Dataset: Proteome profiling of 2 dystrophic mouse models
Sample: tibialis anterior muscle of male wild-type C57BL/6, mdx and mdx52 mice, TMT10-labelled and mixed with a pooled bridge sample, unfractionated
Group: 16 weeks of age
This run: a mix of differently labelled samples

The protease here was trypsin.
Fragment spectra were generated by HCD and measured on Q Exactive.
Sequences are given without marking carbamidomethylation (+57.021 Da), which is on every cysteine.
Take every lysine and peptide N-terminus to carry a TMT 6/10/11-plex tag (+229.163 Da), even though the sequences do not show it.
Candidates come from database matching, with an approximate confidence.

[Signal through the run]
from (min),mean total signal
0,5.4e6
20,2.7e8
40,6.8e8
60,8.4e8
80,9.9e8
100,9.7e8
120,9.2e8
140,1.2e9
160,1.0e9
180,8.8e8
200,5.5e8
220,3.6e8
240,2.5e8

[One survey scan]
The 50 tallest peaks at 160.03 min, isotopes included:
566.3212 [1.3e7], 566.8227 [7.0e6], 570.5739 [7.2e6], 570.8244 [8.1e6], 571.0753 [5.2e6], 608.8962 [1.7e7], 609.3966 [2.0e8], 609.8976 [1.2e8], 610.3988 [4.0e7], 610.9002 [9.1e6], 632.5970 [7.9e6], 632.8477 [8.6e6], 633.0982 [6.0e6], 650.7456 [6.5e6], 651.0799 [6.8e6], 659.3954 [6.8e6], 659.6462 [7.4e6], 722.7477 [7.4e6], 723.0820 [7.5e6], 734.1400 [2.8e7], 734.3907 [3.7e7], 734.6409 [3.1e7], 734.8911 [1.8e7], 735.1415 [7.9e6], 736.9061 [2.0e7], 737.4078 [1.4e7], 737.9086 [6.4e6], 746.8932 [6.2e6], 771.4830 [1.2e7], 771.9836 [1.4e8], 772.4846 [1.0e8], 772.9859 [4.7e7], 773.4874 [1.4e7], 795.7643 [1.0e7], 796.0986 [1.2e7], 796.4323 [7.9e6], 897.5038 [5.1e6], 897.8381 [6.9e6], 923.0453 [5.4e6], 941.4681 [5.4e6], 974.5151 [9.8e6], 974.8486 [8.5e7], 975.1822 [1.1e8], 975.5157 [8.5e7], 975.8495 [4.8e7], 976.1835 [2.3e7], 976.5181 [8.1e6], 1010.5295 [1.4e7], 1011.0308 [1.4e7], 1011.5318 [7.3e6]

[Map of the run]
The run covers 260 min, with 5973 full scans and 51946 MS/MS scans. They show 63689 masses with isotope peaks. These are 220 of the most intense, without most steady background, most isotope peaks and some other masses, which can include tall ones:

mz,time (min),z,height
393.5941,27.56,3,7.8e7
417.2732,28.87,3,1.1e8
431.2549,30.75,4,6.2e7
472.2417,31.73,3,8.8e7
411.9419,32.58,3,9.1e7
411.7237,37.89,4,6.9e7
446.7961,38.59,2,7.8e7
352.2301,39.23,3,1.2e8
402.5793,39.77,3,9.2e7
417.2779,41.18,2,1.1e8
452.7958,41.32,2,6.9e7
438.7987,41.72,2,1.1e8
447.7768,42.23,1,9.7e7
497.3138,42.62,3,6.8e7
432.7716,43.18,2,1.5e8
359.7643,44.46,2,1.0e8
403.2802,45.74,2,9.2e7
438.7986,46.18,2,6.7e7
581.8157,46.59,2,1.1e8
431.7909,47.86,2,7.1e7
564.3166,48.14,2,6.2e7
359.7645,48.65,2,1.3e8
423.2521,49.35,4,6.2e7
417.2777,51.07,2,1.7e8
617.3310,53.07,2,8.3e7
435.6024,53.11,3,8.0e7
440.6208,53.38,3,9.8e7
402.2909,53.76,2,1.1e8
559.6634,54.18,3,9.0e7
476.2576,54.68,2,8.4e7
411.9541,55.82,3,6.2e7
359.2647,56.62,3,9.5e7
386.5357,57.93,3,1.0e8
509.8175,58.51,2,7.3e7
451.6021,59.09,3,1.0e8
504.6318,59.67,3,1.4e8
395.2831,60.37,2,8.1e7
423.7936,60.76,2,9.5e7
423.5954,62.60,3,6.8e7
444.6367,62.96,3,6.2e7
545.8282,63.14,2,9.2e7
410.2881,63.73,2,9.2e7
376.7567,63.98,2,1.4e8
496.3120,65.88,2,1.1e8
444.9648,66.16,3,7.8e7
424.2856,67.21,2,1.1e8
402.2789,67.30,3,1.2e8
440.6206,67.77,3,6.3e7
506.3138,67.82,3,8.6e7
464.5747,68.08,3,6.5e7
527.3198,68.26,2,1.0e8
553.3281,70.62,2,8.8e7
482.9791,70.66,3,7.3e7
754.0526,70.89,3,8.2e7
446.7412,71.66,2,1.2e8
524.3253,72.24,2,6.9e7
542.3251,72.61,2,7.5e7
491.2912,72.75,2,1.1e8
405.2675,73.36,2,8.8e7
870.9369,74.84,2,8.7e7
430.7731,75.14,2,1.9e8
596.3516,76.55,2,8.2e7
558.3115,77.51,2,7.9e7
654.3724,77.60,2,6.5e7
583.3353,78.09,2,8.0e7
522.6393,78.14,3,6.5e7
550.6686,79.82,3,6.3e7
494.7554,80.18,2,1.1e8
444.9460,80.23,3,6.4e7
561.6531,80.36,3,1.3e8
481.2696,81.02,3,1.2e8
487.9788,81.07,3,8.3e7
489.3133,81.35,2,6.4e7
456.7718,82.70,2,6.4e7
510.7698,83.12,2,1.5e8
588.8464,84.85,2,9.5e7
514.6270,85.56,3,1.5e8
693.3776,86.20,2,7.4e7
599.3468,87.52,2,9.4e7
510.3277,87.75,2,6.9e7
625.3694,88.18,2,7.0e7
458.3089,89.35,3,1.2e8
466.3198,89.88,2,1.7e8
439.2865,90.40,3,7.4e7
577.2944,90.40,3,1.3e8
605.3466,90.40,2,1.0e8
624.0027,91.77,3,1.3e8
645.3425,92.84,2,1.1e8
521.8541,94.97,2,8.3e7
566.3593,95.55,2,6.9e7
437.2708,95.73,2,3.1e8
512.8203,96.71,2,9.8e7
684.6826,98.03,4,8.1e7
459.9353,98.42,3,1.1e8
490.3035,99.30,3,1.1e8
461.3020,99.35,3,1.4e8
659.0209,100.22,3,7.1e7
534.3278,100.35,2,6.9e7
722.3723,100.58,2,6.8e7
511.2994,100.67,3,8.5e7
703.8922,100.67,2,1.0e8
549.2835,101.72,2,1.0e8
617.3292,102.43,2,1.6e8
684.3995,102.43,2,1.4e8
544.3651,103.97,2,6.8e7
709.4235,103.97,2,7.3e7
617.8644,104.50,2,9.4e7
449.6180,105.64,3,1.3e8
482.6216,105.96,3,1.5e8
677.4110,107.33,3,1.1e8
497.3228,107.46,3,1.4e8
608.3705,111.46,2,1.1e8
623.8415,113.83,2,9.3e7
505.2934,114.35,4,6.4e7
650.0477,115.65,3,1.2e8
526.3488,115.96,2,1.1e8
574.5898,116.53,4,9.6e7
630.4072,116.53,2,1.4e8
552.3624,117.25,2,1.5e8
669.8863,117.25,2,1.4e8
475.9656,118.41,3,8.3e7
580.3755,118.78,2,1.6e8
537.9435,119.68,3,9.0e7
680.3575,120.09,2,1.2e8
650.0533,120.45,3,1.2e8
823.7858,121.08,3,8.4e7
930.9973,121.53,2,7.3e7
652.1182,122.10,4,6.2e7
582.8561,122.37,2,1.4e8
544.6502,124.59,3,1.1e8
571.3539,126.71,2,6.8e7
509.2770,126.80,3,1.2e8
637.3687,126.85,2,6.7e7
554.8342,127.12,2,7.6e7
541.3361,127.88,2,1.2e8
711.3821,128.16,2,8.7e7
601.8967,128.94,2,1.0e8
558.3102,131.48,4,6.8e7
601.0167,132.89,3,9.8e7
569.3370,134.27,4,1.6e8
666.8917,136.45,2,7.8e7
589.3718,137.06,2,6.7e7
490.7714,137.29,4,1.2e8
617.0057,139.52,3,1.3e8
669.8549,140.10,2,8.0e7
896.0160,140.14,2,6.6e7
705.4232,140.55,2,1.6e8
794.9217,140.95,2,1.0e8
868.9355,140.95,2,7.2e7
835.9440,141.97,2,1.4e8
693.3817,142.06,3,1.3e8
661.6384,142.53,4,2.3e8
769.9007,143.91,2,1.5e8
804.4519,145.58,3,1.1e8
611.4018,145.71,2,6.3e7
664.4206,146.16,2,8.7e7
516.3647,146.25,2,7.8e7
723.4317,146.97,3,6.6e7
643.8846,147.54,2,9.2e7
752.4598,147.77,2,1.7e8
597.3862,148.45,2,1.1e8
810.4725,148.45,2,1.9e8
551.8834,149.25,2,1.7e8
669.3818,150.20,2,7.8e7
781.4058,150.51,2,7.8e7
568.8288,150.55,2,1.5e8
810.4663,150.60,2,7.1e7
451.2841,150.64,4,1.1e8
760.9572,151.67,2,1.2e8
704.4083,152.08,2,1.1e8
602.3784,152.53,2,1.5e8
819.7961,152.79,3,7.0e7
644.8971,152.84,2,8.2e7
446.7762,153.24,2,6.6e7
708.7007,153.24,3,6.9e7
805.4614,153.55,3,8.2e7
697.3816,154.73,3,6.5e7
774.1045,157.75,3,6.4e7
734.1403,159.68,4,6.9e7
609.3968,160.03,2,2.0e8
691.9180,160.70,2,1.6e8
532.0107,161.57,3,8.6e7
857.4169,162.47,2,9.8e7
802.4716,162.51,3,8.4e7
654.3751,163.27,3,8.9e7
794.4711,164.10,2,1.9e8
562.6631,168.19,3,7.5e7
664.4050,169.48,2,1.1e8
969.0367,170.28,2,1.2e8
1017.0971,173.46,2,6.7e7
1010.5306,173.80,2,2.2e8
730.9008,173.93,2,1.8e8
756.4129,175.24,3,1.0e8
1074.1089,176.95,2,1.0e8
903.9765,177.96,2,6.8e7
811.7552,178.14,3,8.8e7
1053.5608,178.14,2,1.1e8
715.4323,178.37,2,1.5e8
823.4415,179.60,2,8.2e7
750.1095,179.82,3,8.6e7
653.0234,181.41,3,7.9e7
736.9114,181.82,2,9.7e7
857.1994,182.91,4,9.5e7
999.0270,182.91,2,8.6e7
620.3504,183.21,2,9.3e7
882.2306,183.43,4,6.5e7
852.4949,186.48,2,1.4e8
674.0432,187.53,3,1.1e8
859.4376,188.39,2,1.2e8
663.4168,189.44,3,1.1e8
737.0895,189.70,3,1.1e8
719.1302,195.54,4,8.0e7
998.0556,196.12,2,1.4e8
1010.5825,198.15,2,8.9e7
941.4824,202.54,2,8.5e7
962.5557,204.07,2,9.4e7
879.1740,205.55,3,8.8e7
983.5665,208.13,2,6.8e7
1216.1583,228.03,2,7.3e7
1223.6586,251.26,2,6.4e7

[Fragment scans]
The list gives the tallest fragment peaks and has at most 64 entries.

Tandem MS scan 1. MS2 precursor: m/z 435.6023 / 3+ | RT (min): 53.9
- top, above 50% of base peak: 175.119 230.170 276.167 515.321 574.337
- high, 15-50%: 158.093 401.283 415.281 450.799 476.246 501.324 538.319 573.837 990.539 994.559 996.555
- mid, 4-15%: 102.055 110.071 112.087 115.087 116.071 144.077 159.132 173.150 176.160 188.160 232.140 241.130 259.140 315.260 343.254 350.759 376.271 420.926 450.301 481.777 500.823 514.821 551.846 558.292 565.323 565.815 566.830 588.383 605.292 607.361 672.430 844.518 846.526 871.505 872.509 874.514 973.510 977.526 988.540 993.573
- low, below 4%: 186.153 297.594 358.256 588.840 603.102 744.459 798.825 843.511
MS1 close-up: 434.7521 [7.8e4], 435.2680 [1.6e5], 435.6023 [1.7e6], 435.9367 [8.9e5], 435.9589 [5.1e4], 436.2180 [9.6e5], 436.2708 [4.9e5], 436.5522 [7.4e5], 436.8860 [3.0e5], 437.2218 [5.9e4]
Fragment assignments: y2 = 276.17 | b5(2+) = 515.32 | intact tag = 230.17 | y1 = 175.12 | b3(2+) = 415.28 | b4(2+) = 450.80 | y4 = 476.25 | y1-NH3 = 158.09 | y6(2+) = 481.78 | y2-NH3 = 259.14 | y5 = 605.29 | b2(2+) = 350.76 | Imm-R-NH3 = 112.09 | b1 = 343.25 | a1 = 315.26 | Imm-E = 102.06
Putative peptide: LKEAETR - confident
Protein: Tropomyosin beta chain (Tpm2, P58774) (or a close relative)

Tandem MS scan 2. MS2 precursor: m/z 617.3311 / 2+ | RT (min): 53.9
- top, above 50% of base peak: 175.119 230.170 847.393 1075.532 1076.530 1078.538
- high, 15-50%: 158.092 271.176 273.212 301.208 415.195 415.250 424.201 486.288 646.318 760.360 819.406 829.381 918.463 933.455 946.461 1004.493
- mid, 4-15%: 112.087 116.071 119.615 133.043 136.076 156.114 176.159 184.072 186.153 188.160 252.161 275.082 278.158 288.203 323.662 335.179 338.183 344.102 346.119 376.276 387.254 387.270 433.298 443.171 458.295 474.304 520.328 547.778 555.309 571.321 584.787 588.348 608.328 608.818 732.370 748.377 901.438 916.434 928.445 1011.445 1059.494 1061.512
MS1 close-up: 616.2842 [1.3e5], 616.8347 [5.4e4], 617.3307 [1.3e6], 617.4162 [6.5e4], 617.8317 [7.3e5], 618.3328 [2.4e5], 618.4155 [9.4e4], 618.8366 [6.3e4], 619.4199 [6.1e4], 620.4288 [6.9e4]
Fragment assignments: y1 = 175.12 | intact tag = 230.17 | b6 = 847.39 | b4 = 646.32 | b3 = 486.29 | y8 = 933.46 | a1 = 273.21 | b5 = 760.36 | y7 = 819.41 | b2 = 415.25 | b7 = 946.46 | b6-H2O = 829.38 | y2-NH3 = 271.18 | y1-NH3 = 158.09 | b1 = 301.21 | a7 = 918.46 | p-NH3(2+) = 608.82 | a3 = 458.30 | y4 = 474.30 | y2 = 288.20 | y5 = 588.35 | y6 = 748.38 | Imm-C(cam) = 133.04 | y5-NH3 = 571.32 | y8-NH3 = 916.43 | internal-CN = 275.08 | y3 = 387.27 | internal-NAC = 346.12 | p-H2O(2+) = 608.33 | Imm-R-NH3 = 112.09 | a2 = 387.25 | a5 = 732.37 | b7-H2O = 928.45
Putative peptide: ANACNSVIR - confident
Protein: Sarcoplasmic/endoplasmic reticulum calcium ATPase 1 (Atp2a1, Q8R429)

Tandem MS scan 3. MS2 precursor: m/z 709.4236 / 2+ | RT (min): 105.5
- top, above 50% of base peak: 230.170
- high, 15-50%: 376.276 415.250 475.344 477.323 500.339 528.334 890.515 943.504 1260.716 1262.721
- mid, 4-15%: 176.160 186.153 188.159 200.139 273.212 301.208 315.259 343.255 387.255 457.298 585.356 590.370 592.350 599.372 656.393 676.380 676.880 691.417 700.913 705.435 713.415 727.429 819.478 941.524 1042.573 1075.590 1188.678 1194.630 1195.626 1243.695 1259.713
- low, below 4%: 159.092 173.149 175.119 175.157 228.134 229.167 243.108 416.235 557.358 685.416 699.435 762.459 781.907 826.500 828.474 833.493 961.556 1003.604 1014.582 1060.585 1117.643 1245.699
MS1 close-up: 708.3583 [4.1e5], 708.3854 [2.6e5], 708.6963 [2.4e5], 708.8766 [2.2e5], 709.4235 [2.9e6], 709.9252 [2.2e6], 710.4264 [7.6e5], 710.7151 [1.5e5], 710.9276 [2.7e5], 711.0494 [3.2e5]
Fragment assignments: intact tag = 230.17 | b2 = 415.25 | y2 = 475.34 | y1 = 376.28 | b3 = 528.33 | b8 = 943.50 | y7 = 890.52 | a3 = 500.34 | b1 = 301.21 | y6 = 819.48 | b4 = 599.37 | a1 = 273.21 | b6 = 727.43 | b5 = 656.39 | p-NH3(2+) = 700.91 | b9 = 1042.57 | y4 = 691.42 | a2 = 387.26 | y3 = 590.37 | internal-NI-CO = 200.14 | y9 = 1117.64 | y8 = 1003.60 | internal-NI = 228.13 | b7 = 828.47 | y5 = 762.46 | a6 = 699.44 | a9 = 1014.58
Putative peptide: ANIAGATDVK - confident
Protein: Titin (Ttn, A2ASS6)

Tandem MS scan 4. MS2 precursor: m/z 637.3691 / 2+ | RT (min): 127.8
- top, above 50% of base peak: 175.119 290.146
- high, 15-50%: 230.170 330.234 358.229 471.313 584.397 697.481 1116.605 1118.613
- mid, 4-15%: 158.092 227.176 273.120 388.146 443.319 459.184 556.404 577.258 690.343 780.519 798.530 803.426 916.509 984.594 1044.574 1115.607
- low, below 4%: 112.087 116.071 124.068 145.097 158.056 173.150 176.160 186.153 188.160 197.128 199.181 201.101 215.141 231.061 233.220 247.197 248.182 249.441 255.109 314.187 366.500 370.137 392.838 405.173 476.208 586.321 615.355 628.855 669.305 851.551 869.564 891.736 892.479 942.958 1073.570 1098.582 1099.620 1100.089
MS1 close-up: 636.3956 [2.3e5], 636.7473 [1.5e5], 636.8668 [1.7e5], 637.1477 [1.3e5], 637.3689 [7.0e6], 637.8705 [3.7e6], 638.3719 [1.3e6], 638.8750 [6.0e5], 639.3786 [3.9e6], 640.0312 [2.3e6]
Fragment assignments: y2 = 290.15 | y1 = 175.12 | b1 = 358.23 | b2 = 471.31 | b3 = 584.40 | intact tag = 230.17 | a1 = 330.23 | b4 = 697.48 | y8 = 916.51 | b7 = 984.59 | y7 = 803.43 | y2-NH3 = 273.12 | y6 = 690.34 | y1-NH3 = 158.09 | b5 = 798.53 | y5 = 577.26 | a2 = 443.32 | b5-H2O = 780.52 | a3 = 556.40 | internal-LL = 227.18 | y3-NH3 = 388.15 | y4-NH3 = 459.18 | Imm-R-NH3 = 112.09 | internal-DD = 231.06 | b8 = 1099.62 | y4 = 476.21 | y3 = 405.17 | internal-LL-CO = 199.18 | b6-H2O = 851.55 | b6 = 869.56 | p-NH3(2+) = 628.86 | internal-LT = 215.14 | internal-LT-H2O = 197.13
Putative peptide: QLLLTADDR - confident
Protein: Fructose-bisphosphate aldolase A (Aldoa, P05064)

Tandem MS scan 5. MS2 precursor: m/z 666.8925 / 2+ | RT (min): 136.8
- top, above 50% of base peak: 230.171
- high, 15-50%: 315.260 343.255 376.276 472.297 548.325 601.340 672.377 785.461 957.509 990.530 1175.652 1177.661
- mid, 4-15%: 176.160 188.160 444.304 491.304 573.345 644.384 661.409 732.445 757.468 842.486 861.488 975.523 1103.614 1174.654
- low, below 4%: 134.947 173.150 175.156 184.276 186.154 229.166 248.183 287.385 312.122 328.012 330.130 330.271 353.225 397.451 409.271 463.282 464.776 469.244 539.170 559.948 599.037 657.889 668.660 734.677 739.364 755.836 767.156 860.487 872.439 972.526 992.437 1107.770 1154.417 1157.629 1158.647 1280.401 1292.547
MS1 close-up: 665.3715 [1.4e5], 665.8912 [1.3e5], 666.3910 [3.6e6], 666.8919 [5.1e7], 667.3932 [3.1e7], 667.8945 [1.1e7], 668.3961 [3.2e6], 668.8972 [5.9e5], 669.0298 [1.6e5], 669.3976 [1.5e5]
Fragment assignments: intact tag = 230.17 | y1 = 376.28 | b4 = 672.38 | b3 = 601.34 | y3 = 548.33 | b2 = 472.30 | b7 = 957.51 | a1 = 315.26 | b1 = 343.26 | y7 = 990.53 | b5 = 785.46 | y5 = 732.45 | y4 = 661.41 | y6 = 861.49 | a3 = 573.35 | y4-NH3 = 644.38 | a2 = 444.30 | y2 = 491.30 | b6 = 842.49 | a5 = 757.47 | y7-H2O = 972.53 | internal-EEA = 330.13 | p-H2O(2+) = 657.89 | internal-EEA-H2O = 312.12
Putative peptide: IEEALGDK - confident
Protein: Beta-enolase (Eno3, P21550)

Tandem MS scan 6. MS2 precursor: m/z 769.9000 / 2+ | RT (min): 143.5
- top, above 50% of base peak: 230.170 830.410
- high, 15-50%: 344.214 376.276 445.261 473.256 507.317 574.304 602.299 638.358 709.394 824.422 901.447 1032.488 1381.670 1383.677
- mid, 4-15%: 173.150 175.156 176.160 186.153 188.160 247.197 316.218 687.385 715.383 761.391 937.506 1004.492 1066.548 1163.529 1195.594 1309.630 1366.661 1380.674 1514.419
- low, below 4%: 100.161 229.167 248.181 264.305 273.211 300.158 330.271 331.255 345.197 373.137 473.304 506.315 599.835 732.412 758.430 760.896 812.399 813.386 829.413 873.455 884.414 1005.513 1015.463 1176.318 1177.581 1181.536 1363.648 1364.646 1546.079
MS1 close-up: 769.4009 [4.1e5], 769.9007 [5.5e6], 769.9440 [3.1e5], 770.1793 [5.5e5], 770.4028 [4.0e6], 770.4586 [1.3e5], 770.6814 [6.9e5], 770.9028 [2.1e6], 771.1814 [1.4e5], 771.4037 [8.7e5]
Fragment assignments: intact tag = 230.17 | b5 = 830.41 | y4 = 709.39 | b3 = 602.30 | b6 = 901.45 | y1 = 376.28 | b1 = 344.21 | b2 = 473.26 | y2 = 507.32 | b7 = 1032.49 | a2 = 445.26 | y3 = 638.36 | y5 = 824.42 | a3 = 574.30 | b4 = 715.38 | a1 = 316.22 | y6 = 937.51 | y7 = 1066.55 | b8 = 1163.53 | a4 = 687.39 | p-NH3(2+) = 761.39 | y8 = 1195.59 | a7 = 1004.49 | a6 = 873.46 | b5-NH3 = 813.39 | p-H2O(2+) = 760.90 | b5-H2O = 812.40 | b7-NH3 = 1015.46 | y8-H2O = 1177.58 | internal-LDA = 300.16 | b6-NH3 = 884.41
Putative peptide: NEELDAMMK - confident
Protein: Myosin regulatory light chain 11 (Myl11, P97457)

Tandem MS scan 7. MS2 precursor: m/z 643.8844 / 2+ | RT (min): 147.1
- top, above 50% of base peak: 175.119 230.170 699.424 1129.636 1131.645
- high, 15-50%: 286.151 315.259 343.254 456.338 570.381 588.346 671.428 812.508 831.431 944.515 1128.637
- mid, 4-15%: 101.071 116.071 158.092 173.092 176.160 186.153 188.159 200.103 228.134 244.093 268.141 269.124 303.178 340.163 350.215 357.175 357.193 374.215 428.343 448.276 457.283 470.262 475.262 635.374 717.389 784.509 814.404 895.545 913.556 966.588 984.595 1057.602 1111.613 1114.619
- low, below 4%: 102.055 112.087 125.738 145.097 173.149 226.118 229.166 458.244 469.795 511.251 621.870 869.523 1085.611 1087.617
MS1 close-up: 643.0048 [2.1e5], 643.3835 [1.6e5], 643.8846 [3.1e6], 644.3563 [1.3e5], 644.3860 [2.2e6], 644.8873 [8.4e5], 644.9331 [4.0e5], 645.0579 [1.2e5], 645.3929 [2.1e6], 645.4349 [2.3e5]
Fragment assignments: intact tag = 230.17 | b4 = 699.42 | y1 = 175.12 | b1 = 343.25 | y8 = 944.52 | a1 = 315.26 | b3 = 570.38 | b5 = 812.51 | y7 = 831.43 | b2 = 456.34 | y5 = 588.35 | a4 = 671.43 | y2-NH3 = 286.15 | b6 = 913.56 | y4 = 475.26 | internal-INE = 357.18 | internal-NE = 244.09 | y1-NH3 = 158.09 | internal-AQ = 200.10 | b6-H2O = 895.55 | y6 = 717.39 | b7 = 984.60 | y3 = 374.22 | y2 = 303.18 | y7-NH3 = 814.40 | p-NH3(2+) = 635.37 | a2 = 428.34 | internal-IN = 228.13 | internal-TA = 173.09 | Imm-Q = 101.07 | internal-INEL = 470.26 | b7-H2O = 966.59 | a5 = 784.51 | Imm-E = 102.06 | internal-TA-CO = 145.10 | Imm-R-NH3 = 112.09
Putative peptide: LINELTAQR - confident
Protein: Myosin-1 (Myh1, Q5SX40) (or a close relative)

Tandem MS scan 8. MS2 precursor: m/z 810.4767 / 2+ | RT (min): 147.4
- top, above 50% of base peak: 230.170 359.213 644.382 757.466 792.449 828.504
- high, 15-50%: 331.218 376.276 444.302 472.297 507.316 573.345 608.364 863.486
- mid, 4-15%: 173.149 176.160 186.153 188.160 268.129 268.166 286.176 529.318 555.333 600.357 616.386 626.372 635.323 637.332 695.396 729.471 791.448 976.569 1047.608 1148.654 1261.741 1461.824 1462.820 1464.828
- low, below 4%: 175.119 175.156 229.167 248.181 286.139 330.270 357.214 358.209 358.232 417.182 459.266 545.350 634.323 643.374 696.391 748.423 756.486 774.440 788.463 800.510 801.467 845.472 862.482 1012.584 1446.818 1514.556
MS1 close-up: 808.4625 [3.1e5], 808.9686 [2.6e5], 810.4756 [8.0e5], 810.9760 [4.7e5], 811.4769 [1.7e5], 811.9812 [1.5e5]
Fragment assignments: y5 = 792.45 | intact tag = 230.17 | b1 = 359.21 | b4 = 644.38 | b5 = 757.47 | b6 = 828.50 | b3 = 573.35 | y6 = 863.49 | b2 = 472.30 | y1 = 376.28 | a1 = 331.22 | a2 = 444.30 | y2 = 507.32 | y3 = 608.36 | a4 = 616.39 | y7 = 976.57 | a5 = 729.47 | b4-H2O = 626.37 | y9 = 1148.65 | y8 = 1047.61 | y4 = 695.40 | b3-H2O = 555.33 | internal-PST-H2O = 268.13 | internal-ITA = 286.18 | y10 = 1261.74 | internal-ITA-H2O = 268.17 | internal-PST = 286.14 | a3 = 545.35 | y5-H2O = 774.44 | a6 = 800.51 | y6-H2O = 845.47 | p-H2O(2+) = 801.47 | b8 = 1012.58 | internal-TALA = 357.21 | internal-PSTM = 417.18 | y4 M+1 = 696.39
Putative peptide: EITALAPSTMK - confident
Protein: Actin, alpha skeletal muscle (Acta1, P68134) (or a close relative)

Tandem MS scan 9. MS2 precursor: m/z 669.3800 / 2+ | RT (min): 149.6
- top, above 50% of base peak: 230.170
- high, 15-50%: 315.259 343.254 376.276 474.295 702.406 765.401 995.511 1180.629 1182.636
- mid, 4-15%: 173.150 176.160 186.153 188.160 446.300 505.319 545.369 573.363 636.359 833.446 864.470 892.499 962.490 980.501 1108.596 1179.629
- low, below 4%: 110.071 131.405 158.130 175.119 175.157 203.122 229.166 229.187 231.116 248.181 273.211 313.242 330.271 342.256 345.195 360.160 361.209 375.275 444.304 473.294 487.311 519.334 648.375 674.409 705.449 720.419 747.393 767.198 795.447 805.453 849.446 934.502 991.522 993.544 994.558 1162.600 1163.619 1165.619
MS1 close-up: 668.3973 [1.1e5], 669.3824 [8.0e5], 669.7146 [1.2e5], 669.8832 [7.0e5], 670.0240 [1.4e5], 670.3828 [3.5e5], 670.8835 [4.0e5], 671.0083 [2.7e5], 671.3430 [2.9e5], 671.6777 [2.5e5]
Fragment assignments: intact tag = 230.17 | b1 = 343.25 | b2 = 474.30 | a1 = 315.26 | y1 = 376.28 | b4 = 702.41 | y6 = 995.51 | y4 = 765.40 | y3 = 636.36 | b3 = 573.36 | y5 = 864.47 | y2 = 505.32 | b5 = 833.45 | b6 = 962.49 | a2 = 446.30 | a3 = 545.37 | a4 = 674.41 | internal-MVE = 360.16 | y4-H2O = 747.39 | y2-H2O = 487.31 | internal-MV-CO = 203.12 | a5 = 805.45 | a6 = 934.50 | internal-MV = 231.12
Putative peptide: LMVEMEK - confident
Protein: Creatine kinase M-type (Ckm, P07310)

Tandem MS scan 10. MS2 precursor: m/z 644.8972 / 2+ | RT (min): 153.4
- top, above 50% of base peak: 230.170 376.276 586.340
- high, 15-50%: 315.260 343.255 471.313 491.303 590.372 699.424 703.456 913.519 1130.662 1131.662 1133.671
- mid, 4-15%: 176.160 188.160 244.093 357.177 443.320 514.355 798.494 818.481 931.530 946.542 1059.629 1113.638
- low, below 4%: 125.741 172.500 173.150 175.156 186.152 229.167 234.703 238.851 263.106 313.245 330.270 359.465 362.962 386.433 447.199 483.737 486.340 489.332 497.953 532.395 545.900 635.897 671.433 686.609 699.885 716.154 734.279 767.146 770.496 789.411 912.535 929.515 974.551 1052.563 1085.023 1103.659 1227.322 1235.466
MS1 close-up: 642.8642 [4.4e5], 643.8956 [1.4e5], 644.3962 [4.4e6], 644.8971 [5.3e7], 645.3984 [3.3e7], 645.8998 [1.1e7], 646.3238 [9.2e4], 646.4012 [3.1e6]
Fragment assignments: intact tag = 230.17 | b3 = 586.34 | y1 = 376.28 | b1 = 343.26 | b6 = 913.52 | y4 = 703.46 | y2 = 491.30 | a1 = 315.26 | b4 = 699.42 | y3 = 590.37 | b2 = 471.31 | b5 = 798.49 | y5 = 818.48 | y6 = 946.54 | internal-QDL = 357.18 | a2 = 443.32 | internal-QD = 244.09 | a5 = 770.50 | y6-NH3 = 929.52 | p-H2O(2+) = 635.90 | a4 = 671.43
Putative peptide: LQDLVDK - confident
Protein: Myosin-4 (Myh4, Q5SX39) (or a close relative)

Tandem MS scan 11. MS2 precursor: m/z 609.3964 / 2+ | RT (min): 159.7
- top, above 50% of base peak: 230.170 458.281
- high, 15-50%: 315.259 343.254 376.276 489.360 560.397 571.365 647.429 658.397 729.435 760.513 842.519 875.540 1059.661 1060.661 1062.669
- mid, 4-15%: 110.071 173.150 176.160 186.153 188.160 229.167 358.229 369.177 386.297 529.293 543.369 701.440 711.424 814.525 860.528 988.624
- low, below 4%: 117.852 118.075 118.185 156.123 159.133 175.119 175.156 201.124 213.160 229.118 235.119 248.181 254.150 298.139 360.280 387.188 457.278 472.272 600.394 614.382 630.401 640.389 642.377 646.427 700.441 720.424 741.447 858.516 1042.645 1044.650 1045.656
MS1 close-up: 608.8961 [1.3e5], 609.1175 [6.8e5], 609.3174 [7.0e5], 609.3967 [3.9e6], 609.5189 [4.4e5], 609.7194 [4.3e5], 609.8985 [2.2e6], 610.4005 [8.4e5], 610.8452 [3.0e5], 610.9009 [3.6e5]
Fragment assignments: intact tag = 230.17 | b2 = 458.28 | y1 = 376.28 | b5 = 729.44 | b4 = 658.40 | y4 = 647.43 | a1 = 315.26 | y6 = 875.54 | y5 = 760.51 | b1 = 343.25 | y2 = 489.36 | b3 = 571.37 | y3 = 560.40 | b6 = 842.52 | a5 = 701.44 | b5-H2O = 711.42 | a3 = 543.37 | a6 = 814.53 | y4-NH3 = 630.40 | b4-H2O = 640.39 | internal-DLSA = 387.19 | internal-DL = 229.12 | y6-NH3 = 858.52 | p-H2O(2+) = 600.39 | internal-LS = 201.12
Putative peptide: IDLSAIK - confident
Protein: Myosin light chain 1/3, skeletal muscle isoform (Myl1, P05977) (or a close relative)

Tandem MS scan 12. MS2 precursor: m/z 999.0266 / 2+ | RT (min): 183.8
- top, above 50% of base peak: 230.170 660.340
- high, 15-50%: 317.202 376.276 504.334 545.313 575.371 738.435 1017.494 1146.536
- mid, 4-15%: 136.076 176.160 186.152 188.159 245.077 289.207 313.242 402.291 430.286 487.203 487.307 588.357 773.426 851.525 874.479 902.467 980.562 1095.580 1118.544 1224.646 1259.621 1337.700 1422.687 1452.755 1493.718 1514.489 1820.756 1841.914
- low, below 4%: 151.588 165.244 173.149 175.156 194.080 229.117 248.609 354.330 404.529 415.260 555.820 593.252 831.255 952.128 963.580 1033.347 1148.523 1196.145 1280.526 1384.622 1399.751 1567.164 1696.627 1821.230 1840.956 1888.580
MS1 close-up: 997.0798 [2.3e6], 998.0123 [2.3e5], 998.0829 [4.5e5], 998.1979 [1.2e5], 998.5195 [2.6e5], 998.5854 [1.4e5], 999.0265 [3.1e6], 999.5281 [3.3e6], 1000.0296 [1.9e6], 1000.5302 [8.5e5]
Fragment assignments: intact tag = 230.17 | b4 = 660.34 | b1 = 317.20 | b7 = 1017.49 | y1 = 376.28 | b3 = 545.31 | y3 = 575.37 | b8 = 1146.54 | y2 = 504.33 | y4 = 738.44 | b6 = 902.47 | b9 = 1259.62 | a1 = 289.21 | a2 = 402.29 | b2 = 430.29 | b5 = 773.43 | b10 = 1422.69 | y6 = 980.56 | y5 = 851.53 | a8 = 1118.54 | y2-NH3 = 487.31 | internal-ED = 245.08 | y7 = 1095.58 | internal-LEDE = 487.20 | Imm-Y = 136.08 | a6 = 874.48 | b11 = 1493.72 | internal-ID = 229.12
Putative peptide: SIDDLEDELYAQK - confident
Protein: Tropomyosin alpha-1 chain (Tpm1, P58771)

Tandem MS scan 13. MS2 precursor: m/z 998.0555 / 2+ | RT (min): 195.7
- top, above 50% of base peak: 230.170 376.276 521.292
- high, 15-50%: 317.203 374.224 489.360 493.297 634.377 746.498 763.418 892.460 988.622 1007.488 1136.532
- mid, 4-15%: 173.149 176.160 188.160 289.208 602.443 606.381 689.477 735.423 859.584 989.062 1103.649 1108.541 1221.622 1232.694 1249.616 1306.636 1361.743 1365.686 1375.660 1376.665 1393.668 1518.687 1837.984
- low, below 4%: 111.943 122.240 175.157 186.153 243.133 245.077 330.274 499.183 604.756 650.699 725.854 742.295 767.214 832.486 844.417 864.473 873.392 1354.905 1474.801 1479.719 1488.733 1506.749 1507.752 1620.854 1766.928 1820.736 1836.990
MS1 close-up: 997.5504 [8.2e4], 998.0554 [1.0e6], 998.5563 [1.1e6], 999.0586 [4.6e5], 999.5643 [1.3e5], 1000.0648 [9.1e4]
Fragment assignments: intact tag = 230.17 | y1 = 376.28 | b3 = 521.29 | b7 = 1007.49 | y2 = 489.36 | b8 = 1136.53 | a3 = 493.30 | b5 = 763.42 | y5 = 746.50 | b4 = 634.38 | b2 = 374.22 | b1 = 317.20 | b6 = 892.46 | y7 = 988.62 | y6 = 859.58 | a4 = 606.38 | y3 = 602.44 | y4 = 689.48 | b9 = 1249.62 | b11 = 1393.67 | b10 = 1306.64 | b11-H2O M+1 = 1376.67 | y8 = 1103.65 | b11-H2O = 1375.66 | a5 = 735.42 | a8 = 1108.54 | a1 = 289.21 | y10 = 1361.74 | y9 = 1232.69 | a11 = 1365.69 | a9 = 1221.62 | a6 = 864.47 | internal-ED = 245.08 | b12-H2O = 1488.73 | b12 M+1 = 1507.75 | b12 = 1506.75 | internal-IE = 243.13
Putative peptide: SGFIEEDELGSILK - confident
Protein: Parvalbumin alpha (Pvalb, P32848)

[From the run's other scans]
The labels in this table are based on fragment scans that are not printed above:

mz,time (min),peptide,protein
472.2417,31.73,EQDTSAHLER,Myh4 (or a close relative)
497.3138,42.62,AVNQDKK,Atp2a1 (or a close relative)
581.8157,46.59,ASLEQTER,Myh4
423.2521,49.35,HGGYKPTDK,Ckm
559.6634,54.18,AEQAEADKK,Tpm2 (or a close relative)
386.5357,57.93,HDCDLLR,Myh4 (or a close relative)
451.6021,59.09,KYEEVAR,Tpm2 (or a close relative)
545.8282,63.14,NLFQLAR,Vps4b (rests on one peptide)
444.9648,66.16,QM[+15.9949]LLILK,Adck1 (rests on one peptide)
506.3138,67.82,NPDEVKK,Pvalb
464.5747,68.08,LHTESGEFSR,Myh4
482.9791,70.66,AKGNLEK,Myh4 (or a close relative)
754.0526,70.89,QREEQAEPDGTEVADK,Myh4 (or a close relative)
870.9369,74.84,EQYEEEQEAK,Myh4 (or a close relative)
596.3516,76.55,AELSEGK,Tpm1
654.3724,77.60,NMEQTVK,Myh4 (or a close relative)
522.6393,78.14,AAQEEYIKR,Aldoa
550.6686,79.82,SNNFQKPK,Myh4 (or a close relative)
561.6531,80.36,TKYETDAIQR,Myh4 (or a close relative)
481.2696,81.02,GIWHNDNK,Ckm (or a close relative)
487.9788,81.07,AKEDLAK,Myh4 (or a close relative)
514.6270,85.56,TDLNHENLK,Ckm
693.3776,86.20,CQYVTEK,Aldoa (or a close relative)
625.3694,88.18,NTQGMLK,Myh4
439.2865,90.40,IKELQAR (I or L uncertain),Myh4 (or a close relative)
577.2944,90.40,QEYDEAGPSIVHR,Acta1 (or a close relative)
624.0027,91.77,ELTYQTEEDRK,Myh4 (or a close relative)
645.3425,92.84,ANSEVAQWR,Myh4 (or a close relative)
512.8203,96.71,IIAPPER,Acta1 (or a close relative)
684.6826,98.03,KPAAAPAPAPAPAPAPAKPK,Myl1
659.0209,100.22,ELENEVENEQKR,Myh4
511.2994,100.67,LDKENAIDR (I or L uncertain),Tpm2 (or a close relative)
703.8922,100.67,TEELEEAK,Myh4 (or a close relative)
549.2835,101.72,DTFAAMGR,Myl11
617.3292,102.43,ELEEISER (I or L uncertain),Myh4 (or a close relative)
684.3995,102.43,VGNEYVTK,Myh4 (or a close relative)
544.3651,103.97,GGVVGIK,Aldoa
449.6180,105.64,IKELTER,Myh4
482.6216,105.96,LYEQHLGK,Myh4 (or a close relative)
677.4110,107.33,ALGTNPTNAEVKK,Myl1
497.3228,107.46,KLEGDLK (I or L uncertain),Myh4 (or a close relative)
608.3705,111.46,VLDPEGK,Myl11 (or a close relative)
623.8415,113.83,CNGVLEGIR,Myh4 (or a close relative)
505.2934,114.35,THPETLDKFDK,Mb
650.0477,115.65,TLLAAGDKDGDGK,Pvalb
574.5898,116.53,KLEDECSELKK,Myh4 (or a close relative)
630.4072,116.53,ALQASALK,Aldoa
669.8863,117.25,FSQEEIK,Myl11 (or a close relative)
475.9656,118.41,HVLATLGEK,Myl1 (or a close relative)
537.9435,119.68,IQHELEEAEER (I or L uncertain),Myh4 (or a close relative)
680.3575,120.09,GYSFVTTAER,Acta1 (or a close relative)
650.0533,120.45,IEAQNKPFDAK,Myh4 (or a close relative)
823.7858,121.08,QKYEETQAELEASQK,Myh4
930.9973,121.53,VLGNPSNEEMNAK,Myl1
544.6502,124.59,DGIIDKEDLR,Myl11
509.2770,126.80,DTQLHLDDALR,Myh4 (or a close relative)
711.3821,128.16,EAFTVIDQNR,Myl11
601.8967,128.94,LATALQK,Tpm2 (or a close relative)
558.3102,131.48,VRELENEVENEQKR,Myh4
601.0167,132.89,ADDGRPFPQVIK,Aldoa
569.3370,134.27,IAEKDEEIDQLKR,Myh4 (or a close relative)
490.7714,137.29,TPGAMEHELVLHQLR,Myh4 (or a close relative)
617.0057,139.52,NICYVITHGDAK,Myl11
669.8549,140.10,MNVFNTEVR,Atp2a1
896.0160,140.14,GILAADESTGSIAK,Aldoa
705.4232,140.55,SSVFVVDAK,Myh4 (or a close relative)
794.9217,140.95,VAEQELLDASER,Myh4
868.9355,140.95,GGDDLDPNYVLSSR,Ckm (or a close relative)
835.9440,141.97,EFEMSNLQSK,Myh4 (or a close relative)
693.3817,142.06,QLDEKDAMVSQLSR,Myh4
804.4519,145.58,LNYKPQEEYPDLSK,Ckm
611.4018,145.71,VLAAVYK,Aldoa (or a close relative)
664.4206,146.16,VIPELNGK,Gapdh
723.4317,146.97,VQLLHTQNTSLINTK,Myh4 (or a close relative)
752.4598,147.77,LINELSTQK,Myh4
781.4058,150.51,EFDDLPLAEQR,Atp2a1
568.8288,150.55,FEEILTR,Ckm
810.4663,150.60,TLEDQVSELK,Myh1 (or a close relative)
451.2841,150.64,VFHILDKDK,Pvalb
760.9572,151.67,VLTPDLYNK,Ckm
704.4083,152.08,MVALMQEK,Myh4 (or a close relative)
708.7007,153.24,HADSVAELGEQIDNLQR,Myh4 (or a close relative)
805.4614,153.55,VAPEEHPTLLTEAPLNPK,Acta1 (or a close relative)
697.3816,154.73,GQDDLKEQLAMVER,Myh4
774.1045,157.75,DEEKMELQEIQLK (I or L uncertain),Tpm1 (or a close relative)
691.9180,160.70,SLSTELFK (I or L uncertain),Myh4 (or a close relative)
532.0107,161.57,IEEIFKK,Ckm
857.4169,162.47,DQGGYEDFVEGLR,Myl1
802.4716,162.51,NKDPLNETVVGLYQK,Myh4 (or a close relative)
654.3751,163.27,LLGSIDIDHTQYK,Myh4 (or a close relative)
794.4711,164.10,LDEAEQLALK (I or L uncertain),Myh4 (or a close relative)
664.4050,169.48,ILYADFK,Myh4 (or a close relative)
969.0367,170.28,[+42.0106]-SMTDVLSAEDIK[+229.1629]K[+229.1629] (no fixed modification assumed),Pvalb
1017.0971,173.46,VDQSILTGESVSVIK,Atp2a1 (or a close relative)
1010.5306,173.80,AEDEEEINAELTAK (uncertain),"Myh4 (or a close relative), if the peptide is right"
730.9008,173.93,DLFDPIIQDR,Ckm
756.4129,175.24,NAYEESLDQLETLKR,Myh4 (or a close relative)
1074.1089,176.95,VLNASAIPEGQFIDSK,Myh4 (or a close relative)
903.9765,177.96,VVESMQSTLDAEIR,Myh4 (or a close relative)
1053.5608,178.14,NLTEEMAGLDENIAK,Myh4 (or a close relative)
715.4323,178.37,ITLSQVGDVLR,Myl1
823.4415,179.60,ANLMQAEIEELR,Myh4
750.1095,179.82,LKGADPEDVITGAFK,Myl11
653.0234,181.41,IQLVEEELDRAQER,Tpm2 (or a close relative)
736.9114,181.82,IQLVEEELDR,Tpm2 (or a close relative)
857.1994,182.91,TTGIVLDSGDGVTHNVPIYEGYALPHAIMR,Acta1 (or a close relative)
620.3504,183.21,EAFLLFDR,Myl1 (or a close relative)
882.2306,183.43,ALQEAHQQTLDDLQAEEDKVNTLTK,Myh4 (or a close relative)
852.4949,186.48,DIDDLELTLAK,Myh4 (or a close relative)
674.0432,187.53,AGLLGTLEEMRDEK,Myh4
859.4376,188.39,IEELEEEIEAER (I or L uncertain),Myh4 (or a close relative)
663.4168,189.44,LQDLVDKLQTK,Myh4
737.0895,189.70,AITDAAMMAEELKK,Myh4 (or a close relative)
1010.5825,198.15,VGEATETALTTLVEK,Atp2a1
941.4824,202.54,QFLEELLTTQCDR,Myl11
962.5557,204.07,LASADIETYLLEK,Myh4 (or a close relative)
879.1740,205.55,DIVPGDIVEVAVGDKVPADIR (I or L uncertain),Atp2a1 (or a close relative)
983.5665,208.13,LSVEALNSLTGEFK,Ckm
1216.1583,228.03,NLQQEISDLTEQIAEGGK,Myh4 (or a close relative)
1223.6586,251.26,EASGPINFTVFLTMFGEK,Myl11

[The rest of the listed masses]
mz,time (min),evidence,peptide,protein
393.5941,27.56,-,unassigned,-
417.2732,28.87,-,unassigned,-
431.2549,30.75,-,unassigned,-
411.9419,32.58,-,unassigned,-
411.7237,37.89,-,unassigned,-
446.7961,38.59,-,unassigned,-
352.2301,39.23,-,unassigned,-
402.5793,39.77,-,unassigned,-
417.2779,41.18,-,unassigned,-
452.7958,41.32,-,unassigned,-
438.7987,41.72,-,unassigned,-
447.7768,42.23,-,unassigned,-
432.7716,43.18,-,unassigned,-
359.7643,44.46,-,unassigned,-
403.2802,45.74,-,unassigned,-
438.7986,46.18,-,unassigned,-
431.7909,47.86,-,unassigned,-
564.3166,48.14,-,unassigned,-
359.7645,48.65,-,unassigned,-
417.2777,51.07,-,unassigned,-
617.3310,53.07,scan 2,ANACNSVIR,Atp2a1
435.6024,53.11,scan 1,LKEAETR,Tpm2 (or a close relative)
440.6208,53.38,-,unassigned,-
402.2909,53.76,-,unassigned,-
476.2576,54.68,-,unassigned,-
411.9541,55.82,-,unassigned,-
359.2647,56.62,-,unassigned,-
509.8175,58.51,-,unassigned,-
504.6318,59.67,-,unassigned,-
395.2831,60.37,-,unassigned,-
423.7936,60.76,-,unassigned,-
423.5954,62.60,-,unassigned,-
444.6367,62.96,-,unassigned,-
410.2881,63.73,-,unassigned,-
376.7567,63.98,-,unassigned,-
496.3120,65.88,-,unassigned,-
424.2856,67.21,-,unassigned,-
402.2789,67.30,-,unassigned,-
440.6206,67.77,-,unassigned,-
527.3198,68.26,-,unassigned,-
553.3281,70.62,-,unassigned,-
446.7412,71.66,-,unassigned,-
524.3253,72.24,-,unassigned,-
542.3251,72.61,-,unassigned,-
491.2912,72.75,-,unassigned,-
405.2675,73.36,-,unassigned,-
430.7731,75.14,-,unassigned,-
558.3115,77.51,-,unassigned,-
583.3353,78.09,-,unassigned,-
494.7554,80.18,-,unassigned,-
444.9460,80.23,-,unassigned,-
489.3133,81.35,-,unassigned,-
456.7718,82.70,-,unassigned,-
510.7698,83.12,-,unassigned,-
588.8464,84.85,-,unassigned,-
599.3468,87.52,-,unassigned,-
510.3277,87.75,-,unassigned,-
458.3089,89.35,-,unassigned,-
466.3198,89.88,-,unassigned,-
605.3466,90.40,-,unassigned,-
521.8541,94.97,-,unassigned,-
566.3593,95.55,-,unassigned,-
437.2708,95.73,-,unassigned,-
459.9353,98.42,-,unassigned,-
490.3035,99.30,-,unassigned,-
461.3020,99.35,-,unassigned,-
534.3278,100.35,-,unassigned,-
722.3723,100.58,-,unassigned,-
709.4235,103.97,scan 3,ANIAGATDVK,Ttn
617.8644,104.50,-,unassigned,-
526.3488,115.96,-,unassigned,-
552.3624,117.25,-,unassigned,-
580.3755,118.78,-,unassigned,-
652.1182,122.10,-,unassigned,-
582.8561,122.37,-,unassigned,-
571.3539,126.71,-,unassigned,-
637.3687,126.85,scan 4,QLLLTADDR,Aldoa
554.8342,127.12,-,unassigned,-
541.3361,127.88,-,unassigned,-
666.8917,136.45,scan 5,IEEALGDK,Eno3
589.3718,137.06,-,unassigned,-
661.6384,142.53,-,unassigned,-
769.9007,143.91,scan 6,NEELDAMMK,Myl11
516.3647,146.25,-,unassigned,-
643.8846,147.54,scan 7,LINELTAQR,Myh1 (or a close relative)
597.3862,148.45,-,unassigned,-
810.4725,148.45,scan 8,EITALAPSTMK,Acta1 (or a close relative)
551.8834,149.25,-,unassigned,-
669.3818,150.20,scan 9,LMVEMEK,Ckm
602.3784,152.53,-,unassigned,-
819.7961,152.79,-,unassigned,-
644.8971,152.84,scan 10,LQDLVDK,Myh4 (or a close relative)
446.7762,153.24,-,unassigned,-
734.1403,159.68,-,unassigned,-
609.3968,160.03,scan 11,IDLSAIK,Myl1 (or a close relative)
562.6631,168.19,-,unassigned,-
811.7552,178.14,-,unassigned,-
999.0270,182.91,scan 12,SIDDLEDELYAQK,Tpm1
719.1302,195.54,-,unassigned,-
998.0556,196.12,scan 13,SGFIEEDELGSILK,Pvalb

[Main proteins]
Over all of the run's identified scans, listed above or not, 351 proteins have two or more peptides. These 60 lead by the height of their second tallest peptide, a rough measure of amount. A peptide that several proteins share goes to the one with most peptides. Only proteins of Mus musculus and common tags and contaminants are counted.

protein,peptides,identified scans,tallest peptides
"Actin, alpha skeletal muscle (Acta1, P68134)",31,602,2.6e8 2.6e8 1.9e8
"Myosin-4 (Myh4, Q5SX39)",215,3020,2.2e8 1.9e8 1.7e8
"Creatine kinase M-type (Ckm, P07310)",28,757,1.8e8 1.5e8 1.5e8
"Myosin light chain 1/3, skeletal muscle isoform (Myl1, P05977)",26,539,2.0e8 1.5e8 1.1e8
"Myosin regulatory light chain 11 (Myl11, P97457)",26,312,1.5e8 1.4e8 1.3e8
"Parvalbumin alpha (Pvalb, P32848)",22,268,1.4e8 1.2e8 1.2e8
"Fructose-bisphosphate aldolase A (Aldoa, P05064)",33,274,1.4e8 1.1e8 9.8e7
"Tropomyosin beta chain (Tpm2, P58774)",56,291,1.0e8 1.0e8 9.7e7
"Myosin-1 (Myh1, Q5SX40)",76,568,9.2e7 8.9e7 8.7e7
"Sarcoplasmic/endoplasmic reticulum calcium ATPase 1 (Atp2a1, Q8R429)",56,558,8.9e7 8.8e7 8.3e7
"Tropomyosin alpha-1 chain (Tpm1, P58771)",33,188,8.6e7 8.2e7 6.4e7
"Glyceraldehyde-3-phosphate dehydrogenase (Gapdh, P16858)",22,255,8.7e7 7.5e7 4.8e7
"Beta-enolase (Eno3, P21550)",30,236,7.8e7 5.5e7 4.1e7
"ADP/ATP translocase 1 (Slc25a4, P48962)",13,67,4.6e7 4.5e7 4.0e7
"Troponin I, fast skeletal muscle (Tnni2, P13412)",11,256,5.9e7 3.8e7 2.6e7
"Glycogen phosphorylase, muscle form (Pygm, Q9WUB3)",56,225,3.9e7 3.8e7 2.4e7
"Titin (Ttn, A2ASS6)",1206,3038,7.3e7 3.7e7 1.7e7
"Troponin C, skeletal muscle (Tnnc2, P20801)",16,243,5.6e7 3.7e7 3.2e7
"Calsequestrin-1 (Casq1, O09165)",20,122,5.0e7 3.6e7 2.5e7
"Triosephosphate isomerase (Tpi1, P17751)",15,89,5.1e7 3.6e7 2.6e7
"L-lactate dehydrogenase A chain (Ldha, P06151)",23,72,5.3e7 3.5e7 3.0e7
"Troponin T, fast skeletal muscle (Tnnt3, Q9QZ47)",27,214,5.8e7 3.4e7 3.3e7
"Pyruvate kinase PKM (Pkm, P52480)",36,191,3.6e7 3.3e7 3.0e7
"Myoglobin (Mb, P04247)",12,154,6.4e7 3.1e7 2.4e7
"Collagen alpha-1(I) chain (Col1a1, P11087)",32,111,3.2e7 3.0e7 2.0e7
"Phosphoglycerate mutase 2 (Pgam2, O70250)",18,121,3.3e7 2.9e7 2.3e7
"Albumin (Alb, P07724)",39,132,2.9e7 2.8e7 2.7e7
"ATP synthase F(1) complex catalytic subunit beta, mitochondrial (Atp5f1b, P56480)",25,115,6.1e7 2.6e7 2.1e7
"Beta-globin (Hbbt1, A8DUK2)",8,38,2.5e7 2.4e7 1.1e7
"Alpha globin 1 (Hba-a1, Q91VB8)",8,31,2.5e7 2.3e7 1.0e7
"Alpha-actinin-3 (Actn3, O88990)",55,254,2.9e7 2.2e7 2.2e7
"ATP synthase F(1) complex subunit alpha, mitochondrial (Atp5f1a, Q03265)",30,126,2.2e7 2.1e7 2.0e7
"Phosphoglycerate kinase 1 (Pgk1, P09411)",22,73,2.0e7 2.0e7 1.5e7
"Collagen alpha-2(I) chain (Col1a2, Q01149)",26,70,2.1e7 1.9e7 1.2e7
"Myosin-binding protein C, fast-type (Mybpc2, Q5XKE0)",58,196,1.9e7 1.8e7 1.7e7
"Histone H4 (H4c1, P62806)",6,16,2.7e7 1.8e7 1.2e7
"Isoform 2 of LIM domain-binding protein 3 (Ldb3, Q9JKS4-2) (or a close relative)",3,8,1.8e7 1.8e7 1.3e7
"Carbonic anhydrase 3 (Ca3, P16015)",17,67,1.9e7 1.5e7 1.5e7
"Malate dehydrogenase, mitochondrial (Mdh2, P08249)",18,62,1.5e7 1.4e7 1.4e7
"Nebulin (Neb, A0A571BF58)",374,897,2.4e7 1.3e7 1.0e7
"Alpha-actinin-2 (Actn2, Q9JI91)",35,110,1.7e7 1.2e7 1.1e7
"Creatine kinase S-type, mitochondrial (Ckmt2, Q6P8J7)",20,74,2.8e7 1.2e7 1.1e7
"Adenylate kinase isoenzyme 1 (Ak1, Q9R0Y5)",14,67,3.0e7 1.2e7 1.0e7
"Histone H2B type 1-C/E/G (H2bc4, Q6ZWY9) (or a close relative)",8,16,1.3e7 1.2e7 1.1e7
"Histone H3.3 (H3-3a, P84244) (or a close relative)",3,5,1.4e7 1.2e7 4.1e6
"Sarcalumenin (Srl, Q7TQ48)",27,76,1.6e7 1.1e7 1.0e7
"LIM domain-binding protein 3 (Ldb3, Q9JKS4)",12,44,1.1e7 1.1e7 1.0e7
"Aconitate hydratase, mitochondrial (Aco2, Q99KI0)",33,94,1.5e7 1.0e7 9.9e6
"Desmin (Des, P31001)",32,79,1.4e7 1.0e7 8.5e6
"Myomesin 2 (Myom2, Q14BI5)",72,191,1.1e7 9.6e6 9.0e6
"Myosin-binding protein C, slow-type (Mybpc1, Q6P6L5)",57,147,1.1e7 9.2e6 8.1e6
"Malate dehydrogenase, cytoplasmic (Mdh1, P14152)",14,48,9.3e6 8.4e6 6.4e6
"ATP synthase peripheral stalk subunit d, mitochondrial (Atp5pd, Q9DCX2)",9,28,8.2e6 7.8e6 3.8e6
"Cytochrome c oxidase subunit 5A, mitochondrial (Cox5a, P12787)",7,22,1.0e7 7.6e6 4.3e6
"Non-selective voltage-gated ion channel VDAC1 (Vdac1, Q60932)",12,44,8.2e6 7.3e6 7.0e6
"ATP-dependent 6-phosphofructokinase, muscle type (Pfkm, P47857)",26,78,1.1e7 7.2e6 6.5e6
"ATP synthase peripheral stalk subunit OSCP, mitochondrial (Atp5po, Q9DB20)",6,16,8.8e6 7.1e6 6.9e6
"Cytochrome c oxidase subunit 2 (Mtco2, P00405)",5,11,8.5e6 7.1e6 6.4e6
"Myomesin-1 (Myom1, Q62234)",61,136,9.3e6 7.0e6 6.9e6
"Phosphoglucomutase-1 (Pgm1, Q9D0F9)",28,87,9.1e6 7.0e6 6.3e6